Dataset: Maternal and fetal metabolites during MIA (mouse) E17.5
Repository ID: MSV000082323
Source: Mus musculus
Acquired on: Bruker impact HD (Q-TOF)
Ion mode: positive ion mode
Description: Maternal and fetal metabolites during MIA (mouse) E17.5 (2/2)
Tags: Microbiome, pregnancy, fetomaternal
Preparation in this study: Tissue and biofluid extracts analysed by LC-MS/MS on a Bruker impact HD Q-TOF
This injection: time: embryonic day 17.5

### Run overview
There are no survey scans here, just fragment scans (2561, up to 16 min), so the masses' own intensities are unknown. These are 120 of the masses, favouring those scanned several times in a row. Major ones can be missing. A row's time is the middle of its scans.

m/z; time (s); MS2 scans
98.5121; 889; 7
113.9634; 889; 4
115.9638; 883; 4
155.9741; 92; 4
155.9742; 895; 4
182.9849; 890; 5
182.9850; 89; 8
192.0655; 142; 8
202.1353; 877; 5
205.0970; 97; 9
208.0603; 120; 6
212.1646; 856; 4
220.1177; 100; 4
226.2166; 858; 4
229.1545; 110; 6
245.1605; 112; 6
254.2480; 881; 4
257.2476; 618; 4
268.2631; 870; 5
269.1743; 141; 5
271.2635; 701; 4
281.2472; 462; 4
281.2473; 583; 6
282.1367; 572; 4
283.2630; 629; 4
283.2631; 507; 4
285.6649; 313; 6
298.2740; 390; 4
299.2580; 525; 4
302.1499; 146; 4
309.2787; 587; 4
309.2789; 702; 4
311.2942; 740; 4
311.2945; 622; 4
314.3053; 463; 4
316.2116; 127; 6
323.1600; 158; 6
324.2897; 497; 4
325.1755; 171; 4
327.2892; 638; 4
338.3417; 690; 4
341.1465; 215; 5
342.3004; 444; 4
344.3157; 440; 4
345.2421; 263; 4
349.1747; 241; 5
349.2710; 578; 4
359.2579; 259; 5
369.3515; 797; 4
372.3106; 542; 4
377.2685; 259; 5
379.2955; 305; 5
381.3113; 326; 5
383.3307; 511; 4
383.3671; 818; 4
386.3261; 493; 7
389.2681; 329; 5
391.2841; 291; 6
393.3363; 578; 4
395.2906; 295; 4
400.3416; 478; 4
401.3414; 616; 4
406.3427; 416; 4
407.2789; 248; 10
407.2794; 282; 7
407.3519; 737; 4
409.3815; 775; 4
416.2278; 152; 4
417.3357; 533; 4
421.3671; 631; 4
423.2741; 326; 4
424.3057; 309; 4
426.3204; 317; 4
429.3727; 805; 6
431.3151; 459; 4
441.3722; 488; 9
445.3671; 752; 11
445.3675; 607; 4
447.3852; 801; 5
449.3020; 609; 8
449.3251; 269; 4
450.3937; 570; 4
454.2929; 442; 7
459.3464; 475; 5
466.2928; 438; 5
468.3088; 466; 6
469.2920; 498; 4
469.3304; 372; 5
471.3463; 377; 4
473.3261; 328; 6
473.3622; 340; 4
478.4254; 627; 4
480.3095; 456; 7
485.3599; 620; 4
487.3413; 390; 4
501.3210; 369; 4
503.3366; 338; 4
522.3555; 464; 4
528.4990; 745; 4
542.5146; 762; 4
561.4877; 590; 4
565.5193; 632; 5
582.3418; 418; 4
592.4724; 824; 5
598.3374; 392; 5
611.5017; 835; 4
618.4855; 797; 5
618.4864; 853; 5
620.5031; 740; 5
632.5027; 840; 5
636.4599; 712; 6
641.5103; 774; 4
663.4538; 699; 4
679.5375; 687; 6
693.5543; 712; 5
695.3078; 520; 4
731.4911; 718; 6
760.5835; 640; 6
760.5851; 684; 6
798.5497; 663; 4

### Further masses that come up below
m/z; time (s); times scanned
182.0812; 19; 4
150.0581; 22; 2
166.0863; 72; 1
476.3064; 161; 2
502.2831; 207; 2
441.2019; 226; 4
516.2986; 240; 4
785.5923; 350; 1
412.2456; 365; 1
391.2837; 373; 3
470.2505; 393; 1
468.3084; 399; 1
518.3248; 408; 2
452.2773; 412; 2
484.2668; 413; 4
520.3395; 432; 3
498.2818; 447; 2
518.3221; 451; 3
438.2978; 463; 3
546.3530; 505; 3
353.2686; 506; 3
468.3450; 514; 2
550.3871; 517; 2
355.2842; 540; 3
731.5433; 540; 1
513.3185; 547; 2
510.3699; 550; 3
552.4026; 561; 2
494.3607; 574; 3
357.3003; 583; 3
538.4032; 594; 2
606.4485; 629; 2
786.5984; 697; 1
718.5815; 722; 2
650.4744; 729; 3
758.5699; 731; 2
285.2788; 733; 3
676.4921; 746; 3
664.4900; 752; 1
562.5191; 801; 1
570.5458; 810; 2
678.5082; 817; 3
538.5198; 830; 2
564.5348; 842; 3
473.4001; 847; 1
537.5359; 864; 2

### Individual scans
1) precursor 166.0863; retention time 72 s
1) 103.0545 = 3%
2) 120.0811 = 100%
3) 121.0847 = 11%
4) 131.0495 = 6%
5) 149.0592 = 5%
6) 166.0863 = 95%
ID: Phenylalanine, C9H11NO2, [M+H]+, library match (level 2). SMILES NC(Cc1ccccc1)C(=O)O. Belongs to Organic acids and derivatives / Carboxylic acids and derivatives.
Peaks:
- 166.0863 C9H12NO2+ (precursor)
- 149.0592 C9H9O2+ (loss of NH3)
- 131.0495 C9H7O+ (loss of H2O + NH3)
- 120.0811 C8H10N+ (loss of CH2O2)
- 103.0545 C8H7+ (loss of CH5NO2)

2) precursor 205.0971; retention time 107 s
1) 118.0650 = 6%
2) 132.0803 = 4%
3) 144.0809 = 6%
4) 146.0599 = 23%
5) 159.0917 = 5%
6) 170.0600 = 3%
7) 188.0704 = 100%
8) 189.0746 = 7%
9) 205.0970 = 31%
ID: C11H12N2O2, seen as [M+H]+. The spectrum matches Tryptophan, NC(Cc1c[nH]c2ccccc12)C(=O)O (MSI level 2). Could also be O=C(O)CNCc1c[nH]c2ccccc12. Belongs to Indoles and derivatives.
Peaks:
- 205.0970 C11H13N2O2+ (precursor)
- 188.0704 C11H10NO2+ (loss of NH3)
- 170.0600 C11H8NO+ (loss of H2O + NH3)
- 159.0917 C10H11N2+ (loss of CH2O2)
- 146.0599 C9H8NO+ (loss of C2H5NO)
- 144.0809 C10H10N+ (loss of CH3NO2)
- 132.0803 C9H10N+ (loss of C2H3NO2)
- 118.0650 C8H8N+ (loss of C3H5NO2)

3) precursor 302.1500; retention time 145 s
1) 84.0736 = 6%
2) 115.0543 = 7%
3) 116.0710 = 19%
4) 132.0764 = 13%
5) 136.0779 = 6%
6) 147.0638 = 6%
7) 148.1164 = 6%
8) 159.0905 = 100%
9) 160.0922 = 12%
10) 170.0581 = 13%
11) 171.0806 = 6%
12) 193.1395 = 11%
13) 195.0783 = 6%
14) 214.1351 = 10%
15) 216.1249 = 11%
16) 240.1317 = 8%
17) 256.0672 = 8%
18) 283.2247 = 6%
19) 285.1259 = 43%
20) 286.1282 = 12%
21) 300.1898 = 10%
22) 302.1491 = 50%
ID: [M+H]+ of C16H19N3O3; probably trp-pro, NC(Cc1c[nH]c2ccccc12)C(=O)N1CCCC1C(=O)O or a near isomer. Class: Carboxylic acids and derivatives.
Peaks:
- 302.1491 C16H20N3O3+ (precursor)
- 216.1249 C13H16N2O+•
- 171.0806 C12H11O+
- 159.0905 C10H11N2+
- 132.0764 C4H10N3O2+
- 116.0710 C5H10NO2+
- 115.0543 C9H7+

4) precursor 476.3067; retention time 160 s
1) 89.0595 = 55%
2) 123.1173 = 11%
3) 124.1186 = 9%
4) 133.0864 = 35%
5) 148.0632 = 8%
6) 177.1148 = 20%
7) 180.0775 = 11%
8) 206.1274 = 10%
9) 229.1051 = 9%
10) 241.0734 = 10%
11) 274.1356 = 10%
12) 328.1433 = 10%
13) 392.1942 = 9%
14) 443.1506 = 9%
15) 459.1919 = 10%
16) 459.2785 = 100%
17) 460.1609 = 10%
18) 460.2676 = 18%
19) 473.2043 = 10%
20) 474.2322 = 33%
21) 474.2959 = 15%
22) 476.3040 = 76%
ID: [M+NH4]+ of C20H42O11, probably decaethylene glycol, OCCOCCOCCOCCOCCOCCOCCOCCOCCOCCO.
Possible structures for C20H42O11 [M+NH4]+ (probability):
- 83% decaethylene glycol, OCCOCCOCCOCCOCCOCCOCCOCCOCCOCCO
- 17% none of these
Peaks:
- 476.3040 C20H46NO11+ (precursor)
- 459.2785 C20H43O11+ (loss of NH3)
- 180.0775 C10H12O3+•
- 177.1148 C11H15NO+•
- 133.0864 C6H13O3+ from *CCOCCOCCO
- 123.1173 C9H15+
- 89.0595 C4H9O2+ from *CCOCCO

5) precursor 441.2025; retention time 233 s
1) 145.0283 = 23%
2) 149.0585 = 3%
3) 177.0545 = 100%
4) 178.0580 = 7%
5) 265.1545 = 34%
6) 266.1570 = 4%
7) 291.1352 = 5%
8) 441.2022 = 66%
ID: Putatively Diferuloyl putrescine (C24H28N2O6, [M+H]+): O=C(C=Cc1ccc(O)c(OC)c1)NCCCCNC(=O)C=Cc1ccc(O)c(OC)c1 Isomers are not excluded. Belongs to Phenols.
Peaks:
- 441.2022 C24H29N2O6+ (precursor)
- 265.1545 C14H21N2O3+ from *NCCCCNC(=O)C=Cc1ccc(O)c(OC)c1
- 177.0545 C10H9O3+ feruloyl acylium
- 145.0283 C9H5O2+

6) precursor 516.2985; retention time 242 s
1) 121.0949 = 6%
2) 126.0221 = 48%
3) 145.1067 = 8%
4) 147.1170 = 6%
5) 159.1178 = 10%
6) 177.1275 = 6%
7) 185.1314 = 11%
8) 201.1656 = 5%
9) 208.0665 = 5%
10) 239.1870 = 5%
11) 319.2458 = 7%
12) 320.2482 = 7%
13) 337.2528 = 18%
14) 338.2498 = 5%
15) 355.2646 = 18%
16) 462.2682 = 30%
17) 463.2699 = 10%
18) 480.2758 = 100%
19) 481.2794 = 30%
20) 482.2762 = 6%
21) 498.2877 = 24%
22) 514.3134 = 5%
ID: [M+H]+ of C26H45NO7S: taurohyocholic acid, CC(CCC(=O)NCCS(=O)(=O)O)C1CCC2C3C(O)C(O)C4CC(O)CCC4(C)C3CCC12C, or an isomer much like it. Class: Steroids and steroid derivatives.
Possible structures for C26H45NO7S [M+H]+ (probability):
- 28% taurohyocholic acid, CC(CCC(=O)NCCS(=O)(=O)O)C1CCC2C3C(O)C(O)C4CC(O)CCC4(C)C3CCC12C
- 7% CC(CCC(=O)NCCS(=O)(=O)O)C1CCC2C3CC(O)C4CC(O)CCC4(C)C3CC(O)C12C
- 5% CC(CCC(=O)NCCS(=O)(=O)O)C1CCC2C3(O)CCC4CC(O)CCC4(C)C3CC(O)C12C
- 60% none of these
Peaks:
- 498.2877 C26H44NO6S+ (loss of H2O)
- 480.2758 C26H42NO5S+ (loss of 2 H2O)
- 462.2682 C26H40NO4S+ (loss of 3 H2O)
- 338.2498 C20H36NOS+
- 337.2528 C24H33O+
- 319.2458 C21H35S+
- 185.1314 C14H17+
- 177.1275 C12H17O+
- 147.1170 C11H15+
- 126.0221 C2H8NO3S+

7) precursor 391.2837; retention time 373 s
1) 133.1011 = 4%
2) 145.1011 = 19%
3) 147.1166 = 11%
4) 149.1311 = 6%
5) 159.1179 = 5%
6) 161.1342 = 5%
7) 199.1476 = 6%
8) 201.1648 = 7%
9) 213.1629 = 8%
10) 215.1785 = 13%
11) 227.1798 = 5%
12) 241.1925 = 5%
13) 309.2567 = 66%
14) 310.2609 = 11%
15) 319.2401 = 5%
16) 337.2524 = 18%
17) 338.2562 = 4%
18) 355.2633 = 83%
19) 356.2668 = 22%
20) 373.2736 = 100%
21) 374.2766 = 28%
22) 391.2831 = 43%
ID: C24H38O4, [M+H]+: 12-Ketolithocholic acid or an isomer (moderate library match). C(=O)(O)CCC(C)C1CCC2C3CCC4CC(O)CCC4(C)C3CC(=O)C12C. Belongs to Lipids and lipid-like molecules > Steroids and steroid derivatives.
Peaks:
- 391.2831 C24H39O4+ (precursor)
- 373.2736 C24H37O3+ (loss of H2O)
- 355.2633 C24H35O2+ (loss of 2 H2O)
- 337.2524 C24H33O+ (loss of 3 H2O)
- 309.2567 C23H33+
- 227.1798 C17H23+
- 215.1785 C16H23+
- 213.1629 C16H21+
- 199.1476 C15H19+
- 147.1166 C11H15+
- 145.1011 C11H13+
- 133.1011 C10H13+

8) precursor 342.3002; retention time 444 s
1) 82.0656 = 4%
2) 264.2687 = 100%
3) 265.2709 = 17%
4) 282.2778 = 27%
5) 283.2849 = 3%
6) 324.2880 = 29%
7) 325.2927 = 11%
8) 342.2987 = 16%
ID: Probably Cer 20:1;O2, C20H39NO3, as [M+H]+.
Peaks:
- 342.2987 C20H40NO3+ (precursor)
- 282.2778 C18H36NO+ (loss of C2H4O2)
- 264.2687 C18H34N+ (loss of C2H6O3)

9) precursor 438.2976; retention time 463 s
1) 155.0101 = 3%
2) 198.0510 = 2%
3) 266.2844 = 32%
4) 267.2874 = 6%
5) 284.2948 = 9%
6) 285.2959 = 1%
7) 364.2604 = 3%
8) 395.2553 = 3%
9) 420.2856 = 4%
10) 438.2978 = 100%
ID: Level 3: C21H44NO6P | [M+H]+ | LPE O-16:1 or isomer. Class: ether lysophosphatidylethanolamine.
Peaks:
- 438.2978 C21H45NO6P+ (precursor)
- 420.2856 C21H43NO5P+ (loss of H2O)
- 364.2604 C18H39NO4P+ (loss of C3H6O2)
- 284.2948 C18H38NO+
- 266.2844 C18H36N+
- 155.0101 C3H8O5P+

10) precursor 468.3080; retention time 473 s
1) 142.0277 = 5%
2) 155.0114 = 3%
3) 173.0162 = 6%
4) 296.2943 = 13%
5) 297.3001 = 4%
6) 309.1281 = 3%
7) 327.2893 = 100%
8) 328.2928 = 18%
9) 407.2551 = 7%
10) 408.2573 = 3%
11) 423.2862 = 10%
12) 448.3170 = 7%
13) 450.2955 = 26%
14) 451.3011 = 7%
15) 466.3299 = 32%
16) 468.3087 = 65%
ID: Level 3: LPE 17:0 | C22H46NO7P | [M+H]+. The spectrum gives chain length, not branching or attachment site.
Peaks:
- 468.3087 C22H47NO7P+ (precursor)
- 423.2862 C21H44O6P+ (loss of CH3NO)
- 407.2551 C20H40O6P+ (loss of C2H7NO)
- 327.2893 C20H39O3+
- 296.2943 C19H38NO+

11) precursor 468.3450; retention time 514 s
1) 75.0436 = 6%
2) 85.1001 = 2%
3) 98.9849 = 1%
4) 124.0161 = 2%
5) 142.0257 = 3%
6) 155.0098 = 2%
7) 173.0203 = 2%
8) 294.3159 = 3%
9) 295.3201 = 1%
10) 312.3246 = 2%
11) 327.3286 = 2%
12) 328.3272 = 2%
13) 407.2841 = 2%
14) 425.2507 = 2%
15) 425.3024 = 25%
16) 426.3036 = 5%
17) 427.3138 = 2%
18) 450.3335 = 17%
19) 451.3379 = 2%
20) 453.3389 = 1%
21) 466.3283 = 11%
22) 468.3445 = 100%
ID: Probably LPE O-18:0, C23H50NO6P, as [M+H]+.
Peaks:
- 468.3445 C23H51NO6P+ (precursor)
- 450.3335 C23H49NO5P+ (loss of H2O)
- 425.3024 C21H46O6P+ (loss of C2H5N)
- 312.3246 C20H42NO+
- 294.3159 C20H40N+
- 173.0203 C3H10O6P+
- 155.0098 C3H8O5P+
- 142.0257 C2H9NO4P+
- 124.0161 C2H7NO3P+
- 98.9849 H4O4P+
- 75.0436 C3H7O2+

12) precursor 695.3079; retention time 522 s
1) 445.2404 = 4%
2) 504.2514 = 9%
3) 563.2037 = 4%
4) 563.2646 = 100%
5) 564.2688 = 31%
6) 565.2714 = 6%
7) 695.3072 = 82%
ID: Tentatively C=Cc1c(C)c2cc3[nH]c(cc4nc(cc5nc(cc1[nH]2)C(C)=C5CCC(=O)OC1OC(CO)C(O)C1O)C(CCC(=O)O)=C4C)c(C)c3C=C or a related isomer (C39H42N4O8, [M+H]+).
Possible structures for C39H42N4O8 [M+H]+ (probability):
- 41% C=Cc1c(C)c2cc3[nH]c(cc4nc(cc5nc(cc1[nH]2)C(C)=C5CCC(=O)OC1OC(CO)C(O)C1O)C(CCC(=O)O)=C4C)c(C)c3C=C
- 3% C=CC1=C(C)C2=CC3=NC(=CC4=NC(=CC5=NC(=CC1=N2)C(C)=C5CC)C(C)=C4CCC(=O)O)C(CCC(=O)OC1OCC(O)C(O)C1O)=C3C (in silico)
- 56% none of these
Peaks:
- 695.3072 C39H43N4O8+ (precursor)
- 563.2646 C34H35N4O4+

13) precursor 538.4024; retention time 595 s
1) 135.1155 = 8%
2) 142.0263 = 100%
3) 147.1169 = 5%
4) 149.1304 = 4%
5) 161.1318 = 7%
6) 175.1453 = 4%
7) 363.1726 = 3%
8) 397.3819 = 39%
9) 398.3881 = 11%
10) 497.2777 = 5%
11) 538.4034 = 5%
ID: [M+H]+ of C31H56NO4P, probably CCC(CCC(C)C1CCC2C3CC=C4CC(OP(=O)(O)OCCN)CCC4(C)C3CCC12C)C(C)C. Class: Steroids and steroid derivatives.
Possible structures for C31H56NO4P [M+H]+ (probability):
- 73% CCC(CCC(C)C1CCC2C3CC=C4CC(OP(=O)(O)OCCN)CCC4(C)C3CCC12C)C(C)C
- 27% none of these
Peaks:
- 538.4034 C31H57NO4P+ (precursor)
- 397.3819 C29H49+
- 161.1318 C12H17+
- 147.1169 C11H15+
- 142.0263 C2H9NO4P+

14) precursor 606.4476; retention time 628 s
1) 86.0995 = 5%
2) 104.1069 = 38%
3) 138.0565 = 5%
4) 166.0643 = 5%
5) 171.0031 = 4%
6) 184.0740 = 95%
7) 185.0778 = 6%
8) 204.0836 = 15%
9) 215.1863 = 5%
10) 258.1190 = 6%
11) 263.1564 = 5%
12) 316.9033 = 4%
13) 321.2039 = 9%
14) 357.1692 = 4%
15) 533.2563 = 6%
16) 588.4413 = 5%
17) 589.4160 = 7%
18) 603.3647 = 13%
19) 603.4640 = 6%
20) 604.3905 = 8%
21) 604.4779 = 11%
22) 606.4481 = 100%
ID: Fragments are those of a lysophosphatidylcholine. Mass fits LPC 24:1, C32H64NO7P, as [M+H]+. The chain is known only by its carbons and double bonds.
Peaks:
- 606.4481 C32H65NO7P+ (precursor)
- 184.0740 C5H15NO4P+
- 166.0643 C12H8N+
- 104.1069 C5H14NO+

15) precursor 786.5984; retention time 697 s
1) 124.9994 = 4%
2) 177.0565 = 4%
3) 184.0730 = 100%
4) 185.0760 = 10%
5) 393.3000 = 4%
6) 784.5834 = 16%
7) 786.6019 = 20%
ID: Fragments are those of a phosphatidylcholine. Mass fits PC 36:2, C44H84NO8P, as [M+H]+. Sum composition; the individual chains are not resolved.
Peaks:
- 786.6019 C44H85NO8P+ (precursor)
- 393.3000 C24H41O4+
- 184.0730 C5H15NO4P+
- 124.9994 C2H6O4P+

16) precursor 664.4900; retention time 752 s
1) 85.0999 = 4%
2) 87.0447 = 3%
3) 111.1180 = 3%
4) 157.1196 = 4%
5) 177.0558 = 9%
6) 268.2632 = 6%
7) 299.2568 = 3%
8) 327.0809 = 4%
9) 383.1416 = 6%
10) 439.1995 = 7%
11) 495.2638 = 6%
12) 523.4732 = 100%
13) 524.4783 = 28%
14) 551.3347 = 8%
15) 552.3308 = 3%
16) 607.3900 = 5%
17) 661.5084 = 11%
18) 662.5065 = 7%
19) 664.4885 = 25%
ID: PE 30:0, C35H70NO8P, [M+H]+; phosphatidylethanolamine by its class-specific fragments.
Peaks:
- 664.4885 C35H71NO8P+ (precursor)
- 523.4732 C33H63O4+
- 268.2632 C17H34NO+

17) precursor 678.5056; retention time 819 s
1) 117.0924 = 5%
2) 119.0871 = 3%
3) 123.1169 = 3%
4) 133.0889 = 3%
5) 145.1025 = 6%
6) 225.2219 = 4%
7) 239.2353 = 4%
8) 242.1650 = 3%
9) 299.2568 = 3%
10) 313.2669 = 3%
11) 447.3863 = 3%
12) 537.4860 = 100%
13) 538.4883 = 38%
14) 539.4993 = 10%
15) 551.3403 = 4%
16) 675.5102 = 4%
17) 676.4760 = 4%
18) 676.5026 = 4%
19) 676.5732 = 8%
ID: phosphatidylethanolamine; PE 31:0; C36H72NO8P; [M+H]+. Sum composition; the individual chains are not resolved.
Peaks:
- 537.4860 C34H65O4+
- 225.2219 C15H29O+

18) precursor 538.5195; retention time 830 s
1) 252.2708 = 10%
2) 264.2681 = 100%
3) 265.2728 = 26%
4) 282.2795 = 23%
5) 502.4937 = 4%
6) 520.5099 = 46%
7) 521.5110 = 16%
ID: Level 3: Cer 18:1;O2/16:0 | C34H67NO3 | [M+H]+.
Peaks:
- 520.5099 C34H66NO2+ (loss of H2O)
- 282.2795 C18H36NO+
- 264.2681 C18H34N+

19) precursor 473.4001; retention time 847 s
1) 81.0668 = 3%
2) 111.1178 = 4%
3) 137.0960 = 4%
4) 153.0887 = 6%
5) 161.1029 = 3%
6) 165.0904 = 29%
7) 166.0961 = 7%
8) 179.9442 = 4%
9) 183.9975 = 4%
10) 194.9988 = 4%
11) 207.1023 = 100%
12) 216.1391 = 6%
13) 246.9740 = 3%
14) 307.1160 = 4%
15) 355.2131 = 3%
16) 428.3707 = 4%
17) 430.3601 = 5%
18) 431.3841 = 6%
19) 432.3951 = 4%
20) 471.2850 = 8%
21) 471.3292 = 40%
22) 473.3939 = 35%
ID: Tentatively alpha-TOCHOPHERYL ACETATE, CC(=O)Oc1c(C)c(C)c2c(c1C)CCC(C)(CCCC(C)CCCC(C)CCCC(C)C)O2 or a related isomer (C31H52O3, [M+H]+). Class: Prenol lipids.
Peaks:
- 473.3939 C31H53O3+ (precursor)
- 207.1023 C12H15O3+
- 165.0904 C10H13O2+

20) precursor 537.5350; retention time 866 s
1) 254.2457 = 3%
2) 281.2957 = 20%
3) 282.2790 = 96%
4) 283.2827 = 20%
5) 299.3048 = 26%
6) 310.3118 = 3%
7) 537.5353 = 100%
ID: Tentatively N-[2-(hexadecanoylamino)ethyl]hexadecanamide, CCCCCCCCCCCCCCCC(=O)NCCNC(=O)CCCCCCCCCCCCCCC or a related isomer (C34H68N2O2, [M+H]+). Class: Fatty Acyls.
Possible structures for C34H68N2O2 [M+H]+ (probability):
- 40% N-[2-(hexadecanoylamino)ethyl]hexadecanamide, CCCCCCCCCCCCCCCC(=O)NCCNC(=O)CCCCCCCCCCCCCCC
- 60% none of these
Peaks:
- 537.5353 C34H69N2O2+ (precursor)
- 299.3048 C18H39N2O+
- 282.2790 C18H36NO+
- 281.2957 C18H37N2+

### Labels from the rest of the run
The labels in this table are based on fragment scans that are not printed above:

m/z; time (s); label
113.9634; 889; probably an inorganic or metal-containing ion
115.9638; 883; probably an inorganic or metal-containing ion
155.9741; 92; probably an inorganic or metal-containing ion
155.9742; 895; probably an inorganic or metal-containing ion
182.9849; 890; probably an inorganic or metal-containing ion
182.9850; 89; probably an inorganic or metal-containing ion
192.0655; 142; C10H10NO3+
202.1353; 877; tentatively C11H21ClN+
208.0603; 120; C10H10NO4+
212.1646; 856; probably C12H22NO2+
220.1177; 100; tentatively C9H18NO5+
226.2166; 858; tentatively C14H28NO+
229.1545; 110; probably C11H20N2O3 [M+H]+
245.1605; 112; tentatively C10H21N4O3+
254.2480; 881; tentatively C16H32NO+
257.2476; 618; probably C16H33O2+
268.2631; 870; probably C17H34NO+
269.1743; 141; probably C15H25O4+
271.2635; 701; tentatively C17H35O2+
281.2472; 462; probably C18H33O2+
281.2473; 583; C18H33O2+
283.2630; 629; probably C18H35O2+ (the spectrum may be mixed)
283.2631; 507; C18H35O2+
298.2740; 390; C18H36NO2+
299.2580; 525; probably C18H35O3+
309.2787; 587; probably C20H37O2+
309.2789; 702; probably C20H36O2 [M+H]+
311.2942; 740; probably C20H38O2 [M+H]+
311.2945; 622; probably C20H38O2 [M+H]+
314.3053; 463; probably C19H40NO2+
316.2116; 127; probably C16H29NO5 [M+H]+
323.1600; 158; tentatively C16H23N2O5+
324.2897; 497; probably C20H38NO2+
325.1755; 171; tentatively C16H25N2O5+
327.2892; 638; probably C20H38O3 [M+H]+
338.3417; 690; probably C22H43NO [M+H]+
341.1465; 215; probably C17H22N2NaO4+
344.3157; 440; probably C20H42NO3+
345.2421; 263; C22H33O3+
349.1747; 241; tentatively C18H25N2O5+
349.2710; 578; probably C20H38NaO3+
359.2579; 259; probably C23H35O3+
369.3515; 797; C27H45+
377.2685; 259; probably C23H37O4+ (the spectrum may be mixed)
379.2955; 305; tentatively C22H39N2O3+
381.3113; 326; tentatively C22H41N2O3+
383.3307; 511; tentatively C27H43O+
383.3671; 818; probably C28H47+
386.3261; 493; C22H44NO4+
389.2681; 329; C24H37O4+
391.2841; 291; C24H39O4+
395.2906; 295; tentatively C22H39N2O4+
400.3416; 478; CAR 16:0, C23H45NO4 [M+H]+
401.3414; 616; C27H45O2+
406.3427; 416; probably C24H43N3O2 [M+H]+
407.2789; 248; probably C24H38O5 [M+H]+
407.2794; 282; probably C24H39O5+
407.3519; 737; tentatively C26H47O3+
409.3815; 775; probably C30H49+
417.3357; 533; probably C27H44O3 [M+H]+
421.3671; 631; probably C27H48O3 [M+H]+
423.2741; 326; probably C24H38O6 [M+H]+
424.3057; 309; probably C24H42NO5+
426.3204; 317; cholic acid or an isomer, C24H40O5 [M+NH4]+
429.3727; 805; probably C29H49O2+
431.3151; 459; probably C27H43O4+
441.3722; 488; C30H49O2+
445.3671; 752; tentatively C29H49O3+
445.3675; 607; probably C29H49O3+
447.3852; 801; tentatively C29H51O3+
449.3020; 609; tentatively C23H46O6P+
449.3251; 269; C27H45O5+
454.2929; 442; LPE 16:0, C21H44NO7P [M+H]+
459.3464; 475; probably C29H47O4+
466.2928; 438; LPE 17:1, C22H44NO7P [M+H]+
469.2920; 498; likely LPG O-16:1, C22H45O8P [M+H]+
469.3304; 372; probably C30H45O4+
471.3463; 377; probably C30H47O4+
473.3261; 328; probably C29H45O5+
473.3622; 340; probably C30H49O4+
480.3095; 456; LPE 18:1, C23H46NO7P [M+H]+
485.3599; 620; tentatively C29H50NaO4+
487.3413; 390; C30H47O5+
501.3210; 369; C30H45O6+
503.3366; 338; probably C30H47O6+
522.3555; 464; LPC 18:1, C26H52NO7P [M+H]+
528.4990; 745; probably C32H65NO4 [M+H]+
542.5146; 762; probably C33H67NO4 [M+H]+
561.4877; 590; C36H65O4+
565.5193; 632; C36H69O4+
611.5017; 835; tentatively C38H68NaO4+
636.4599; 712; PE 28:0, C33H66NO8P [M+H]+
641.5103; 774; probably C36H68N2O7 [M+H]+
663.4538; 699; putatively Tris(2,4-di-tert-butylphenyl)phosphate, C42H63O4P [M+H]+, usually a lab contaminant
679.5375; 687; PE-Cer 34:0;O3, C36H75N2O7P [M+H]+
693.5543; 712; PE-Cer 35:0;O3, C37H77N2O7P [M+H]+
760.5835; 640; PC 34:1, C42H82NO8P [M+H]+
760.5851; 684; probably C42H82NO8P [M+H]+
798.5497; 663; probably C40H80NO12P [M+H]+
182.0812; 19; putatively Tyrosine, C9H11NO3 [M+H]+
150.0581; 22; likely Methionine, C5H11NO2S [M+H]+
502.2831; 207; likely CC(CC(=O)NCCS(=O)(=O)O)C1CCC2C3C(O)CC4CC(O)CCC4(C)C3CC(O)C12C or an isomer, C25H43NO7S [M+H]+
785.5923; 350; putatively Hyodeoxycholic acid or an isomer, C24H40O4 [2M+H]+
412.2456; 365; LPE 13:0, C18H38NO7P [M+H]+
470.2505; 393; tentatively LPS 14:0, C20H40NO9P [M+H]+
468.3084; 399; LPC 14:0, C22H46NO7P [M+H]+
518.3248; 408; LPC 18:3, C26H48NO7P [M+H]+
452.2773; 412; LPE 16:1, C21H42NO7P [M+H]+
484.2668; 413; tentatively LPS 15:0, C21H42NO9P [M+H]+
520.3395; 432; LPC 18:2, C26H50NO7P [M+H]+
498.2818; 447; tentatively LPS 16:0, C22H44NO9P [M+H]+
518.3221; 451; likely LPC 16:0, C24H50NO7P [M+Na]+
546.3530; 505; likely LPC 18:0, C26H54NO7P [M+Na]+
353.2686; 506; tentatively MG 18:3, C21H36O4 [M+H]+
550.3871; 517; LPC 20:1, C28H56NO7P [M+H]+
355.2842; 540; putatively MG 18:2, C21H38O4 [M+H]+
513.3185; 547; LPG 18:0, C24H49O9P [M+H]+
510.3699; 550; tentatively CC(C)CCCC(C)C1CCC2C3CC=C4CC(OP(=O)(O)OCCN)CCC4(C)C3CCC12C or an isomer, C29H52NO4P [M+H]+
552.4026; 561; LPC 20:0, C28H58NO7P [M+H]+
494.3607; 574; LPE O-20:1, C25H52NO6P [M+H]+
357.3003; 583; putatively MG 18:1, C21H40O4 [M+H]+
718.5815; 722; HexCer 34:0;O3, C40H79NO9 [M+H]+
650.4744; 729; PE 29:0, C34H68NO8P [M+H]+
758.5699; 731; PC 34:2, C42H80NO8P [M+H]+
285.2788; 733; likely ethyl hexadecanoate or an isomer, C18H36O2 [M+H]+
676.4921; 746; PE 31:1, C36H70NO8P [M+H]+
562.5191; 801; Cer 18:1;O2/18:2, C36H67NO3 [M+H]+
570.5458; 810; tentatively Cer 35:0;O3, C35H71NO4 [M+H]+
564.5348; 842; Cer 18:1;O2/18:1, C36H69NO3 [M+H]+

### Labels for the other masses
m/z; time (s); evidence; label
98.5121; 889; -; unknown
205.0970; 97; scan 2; putatively Tryptophan or an isomer, C11H12N2O2 [M+H]+
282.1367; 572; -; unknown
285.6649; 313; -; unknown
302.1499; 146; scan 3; likely trp-pro or an isomer, C16H19N3O3 [M+H]+
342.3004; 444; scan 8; likely Cer 20:1;O2, C20H39NO3 [M+H]+
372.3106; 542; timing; probably [M+NH4]+ of the molecule that gives 355.2842 (putatively MG 18:2)
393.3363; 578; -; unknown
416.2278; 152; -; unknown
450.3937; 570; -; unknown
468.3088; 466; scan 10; LPE 17:0, C22H46NO7P [M+H]+
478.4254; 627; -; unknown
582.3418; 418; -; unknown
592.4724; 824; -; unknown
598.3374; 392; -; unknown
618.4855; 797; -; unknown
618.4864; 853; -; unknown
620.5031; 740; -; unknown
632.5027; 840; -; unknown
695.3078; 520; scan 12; tentatively C=Cc1c(C)c2cc3[nH]c(cc4nc(cc5nc(cc1[nH]2)C(C)=C5CCC(=O)OC1OC(CO)C(O)C1O)C(CCC(=O)O)=C4C)c(C)c3C=C or an isomer, C39H42N4O8 [M+H]+
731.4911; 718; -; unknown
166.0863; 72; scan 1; putatively Phenylalanine, C9H11NO2 [M+H]+
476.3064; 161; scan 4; likely decaethylene glycol, C20H42O11 [M+NH4]+, usually a lab contaminant
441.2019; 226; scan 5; putatively Diferuloyl putrescine, C24H28N2O6 [M+H]+
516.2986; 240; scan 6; taurohyocholic acid or an isomer, C26H45NO7S [M+H]+
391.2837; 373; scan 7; tentatively 12-Ketolithocholic acid or an isomer, C24H38O4 [M+H]+
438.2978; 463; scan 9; tentatively LPE O-16:1 or an isomer, C21H44NO6P [M+H]+
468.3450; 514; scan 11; likely LPE O-18:0, C23H50NO6P [M+H]+
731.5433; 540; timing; probably [2M+Na]+ of the molecule that gives 355.2842 (putatively MG 18:2)
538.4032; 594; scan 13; likely CCC(CCC(C)C1CCC2C3CC=C4CC(OP(=O)(O)OCCN)CCC4(C)C3CCC12C)C(C)C, C31H56NO4P [M+H]+
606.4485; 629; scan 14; LPC 24:1, C32H64NO7P [M+H]+
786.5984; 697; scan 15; PC 36:2, C44H84NO8P [M+H]+
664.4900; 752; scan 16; PE 30:0, C35H70NO8P [M+H]+
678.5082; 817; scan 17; PE 31:0, C36H72NO8P [M+H]+
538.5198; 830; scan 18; Cer 18:1;O2/16:0, C34H67NO3 [M+H]+
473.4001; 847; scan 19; tentatively alpha-TOCHOPHERYL ACETATE or an isomer, C31H52O3 [M+H]+
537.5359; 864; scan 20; tentatively N-[2-(hexadecanoylamino)ethyl]hexadecanamide or an isomer, C34H68N2O2 [M+H]+, usually a lab contaminant

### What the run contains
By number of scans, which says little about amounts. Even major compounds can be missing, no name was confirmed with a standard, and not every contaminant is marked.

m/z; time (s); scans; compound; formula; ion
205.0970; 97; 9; putatively Tryptophan or an isomer; C11H12N2O2; [M+H]+
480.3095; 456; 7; LPE 18:1; C23H46NO7P; [M+H]+
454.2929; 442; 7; LPE 16:0; C21H44NO7P; [M+H]+
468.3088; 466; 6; LPE 17:0; C22H46NO7P; [M+H]+
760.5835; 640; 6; PC 34:1; C42H82NO8P; [M+H]+
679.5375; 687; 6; PE-Cer 34:0;O3; C36H75N2O7P; [M+H]+
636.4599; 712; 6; PE 28:0; C33H66NO8P; [M+H]+
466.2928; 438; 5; LPE 17:1; C22H44NO7P; [M+H]+
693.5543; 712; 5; PE-Cer 35:0;O3; C37H77N2O7P; [M+H]+
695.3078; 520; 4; tentatively C=Cc1c(C)c2cc3[nH]c(cc4nc(cc5nc(cc1[nH]2)C(C)=C5CCC(=O)OC1OC(CO)C(O)C1O)C(CCC(=O)O)=C4C)c(C)c3C=C or an isomer; C39H42N4O8; [M+H]+
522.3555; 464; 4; LPC 18:1; C26H52NO7P; [M+H]+
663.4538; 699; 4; putatively Tris(2,4-di-tert-butylphenyl)phosphate, usually a lab contaminant; C42H63O4P; [M+H]+
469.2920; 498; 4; likely LPG O-16:1; C22H45O8P; [M+H]+
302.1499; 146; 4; likely trp-pro or an isomer; C16H19N3O3; [M+H]+
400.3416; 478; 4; CAR 16:0; C23H45NO4; [M+H]+
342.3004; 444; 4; likely Cer 20:1;O2; C20H39NO3; [M+H]+
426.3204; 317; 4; cholic acid or an isomer; C24H40O5; [M+NH4]+
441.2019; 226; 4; putatively Diferuloyl putrescine; C24H28N2O6; [M+H]+
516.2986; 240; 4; taurohyocholic acid or an isomer; C26H45NO7S; [M+H]+
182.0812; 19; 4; putatively Tyrosine; C9H11NO3; [M+H]+
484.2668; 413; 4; tentatively LPS 15:0; C21H42NO9P; [M+H]+
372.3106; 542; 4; putatively MG 18:2; C21H38O4; probably [M+NH4]+
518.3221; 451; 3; likely LPC 16:0; C24H50NO7P; [M+Na]+
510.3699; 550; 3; tentatively CC(C)CCCC(C)C1CCC2C3CC=C4CC(OP(=O)(O)OCCN)CCC4(C)C3CCC12C or an isomer; C29H52NO4P; [M+H]+
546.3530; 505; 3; likely LPC 18:0; C26H54NO7P; [M+Na]+
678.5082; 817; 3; PE 31:0; C36H72NO8P; [M+H]+
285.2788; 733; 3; likely ethyl hexadecanoate or an isomer; C18H36O2; [M+H]+
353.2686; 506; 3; tentatively MG 18:3; C21H36O4; [M+H]+
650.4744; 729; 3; PE 29:0; C34H68NO8P; [M+H]+
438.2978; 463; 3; tentatively LPE O-16:1 or an isomer; C21H44NO6P; [M+H]+
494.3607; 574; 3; LPE O-20:1; C25H52NO6P; [M+H]+
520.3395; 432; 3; LPC 18:2; C26H50NO7P; [M+H]+
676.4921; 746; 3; PE 31:1; C36H70NO8P; [M+H]+
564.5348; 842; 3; Cer 18:1;O2/18:1; C36H69NO3; [M+H]+
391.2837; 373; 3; tentatively 12-Ketolithocholic acid or an isomer; C24H38O4; [M+H]+
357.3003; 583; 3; putatively MG 18:1; C21H40O4; [M+H]+
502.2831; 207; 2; likely CC(CC(=O)NCCS(=O)(=O)O)C1CCC2C3C(O)CC4CC(O)CCC4(C)C3CC(O)C12C or an isomer; C25H43NO7S; [M+H]+
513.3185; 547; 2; LPG 18:0; C24H49O9P; [M+H]+
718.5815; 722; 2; HexCer 34:0;O3; C40H79NO9; [M+H]+
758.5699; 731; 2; PC 34:2; C42H80NO8P; [M+H]+
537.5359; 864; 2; tentatively N-[2-(hexadecanoylamino)ethyl]hexadecanamide or an isomer, usually a lab contaminant; C34H68N2O2; [M+H]+
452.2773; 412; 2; LPE 16:1; C21H42NO7P; [M+H]+
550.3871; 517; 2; LPC 20:1; C28H56NO7P; [M+H]+
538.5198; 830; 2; Cer 18:1;O2/16:0; C34H67NO3; [M+H]+
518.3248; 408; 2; LPC 18:3; C26H48NO7P; [M+H]+
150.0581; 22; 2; likely Methionine; C5H11NO2S; [M+H]+
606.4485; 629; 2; LPC 24:1; C32H64NO7P; [M+H]+
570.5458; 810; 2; tentatively Cer 35:0;O3; C35H71NO4; [M+H]+
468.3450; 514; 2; likely LPE O-18:0; C23H50NO6P; [M+H]+
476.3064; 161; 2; likely decaethylene glycol, usually a lab contaminant; C20H42O11; [M+NH4]+
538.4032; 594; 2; likely CCC(CCC(C)C1CCC2C3CC=C4CC(OP(=O)(O)OCCN)CCC4(C)C3CCC12C)C(C)C; C31H56NO4P; [M+H]+
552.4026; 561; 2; LPC 20:0; C28H58NO7P; [M+H]+
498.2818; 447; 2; tentatively LPS 16:0; C22H44NO9P; [M+H]+
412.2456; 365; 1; LPE 13:0; C18H38NO7P; [M+H]+
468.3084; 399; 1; LPC 14:0; C22H46NO7P; [M+H]+
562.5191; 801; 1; Cer 18:1;O2/18:2; C36H67NO3; [M+H]+
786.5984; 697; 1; PC 36:2; C44H84NO8P; [M+H]+
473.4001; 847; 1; tentatively alpha-TOCHOPHERYL ACETATE or an isomer; C31H52O3; [M+H]+
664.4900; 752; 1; PE 30:0; C35H70NO8P; [M+H]+
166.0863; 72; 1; putatively Phenylalanine; C9H11NO2; [M+H]+
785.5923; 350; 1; putatively Hyodeoxycholic acid or an isomer; C24H40O4; [2M+H]+
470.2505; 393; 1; tentatively LPS 14:0; C20H40NO9P; [M+H]+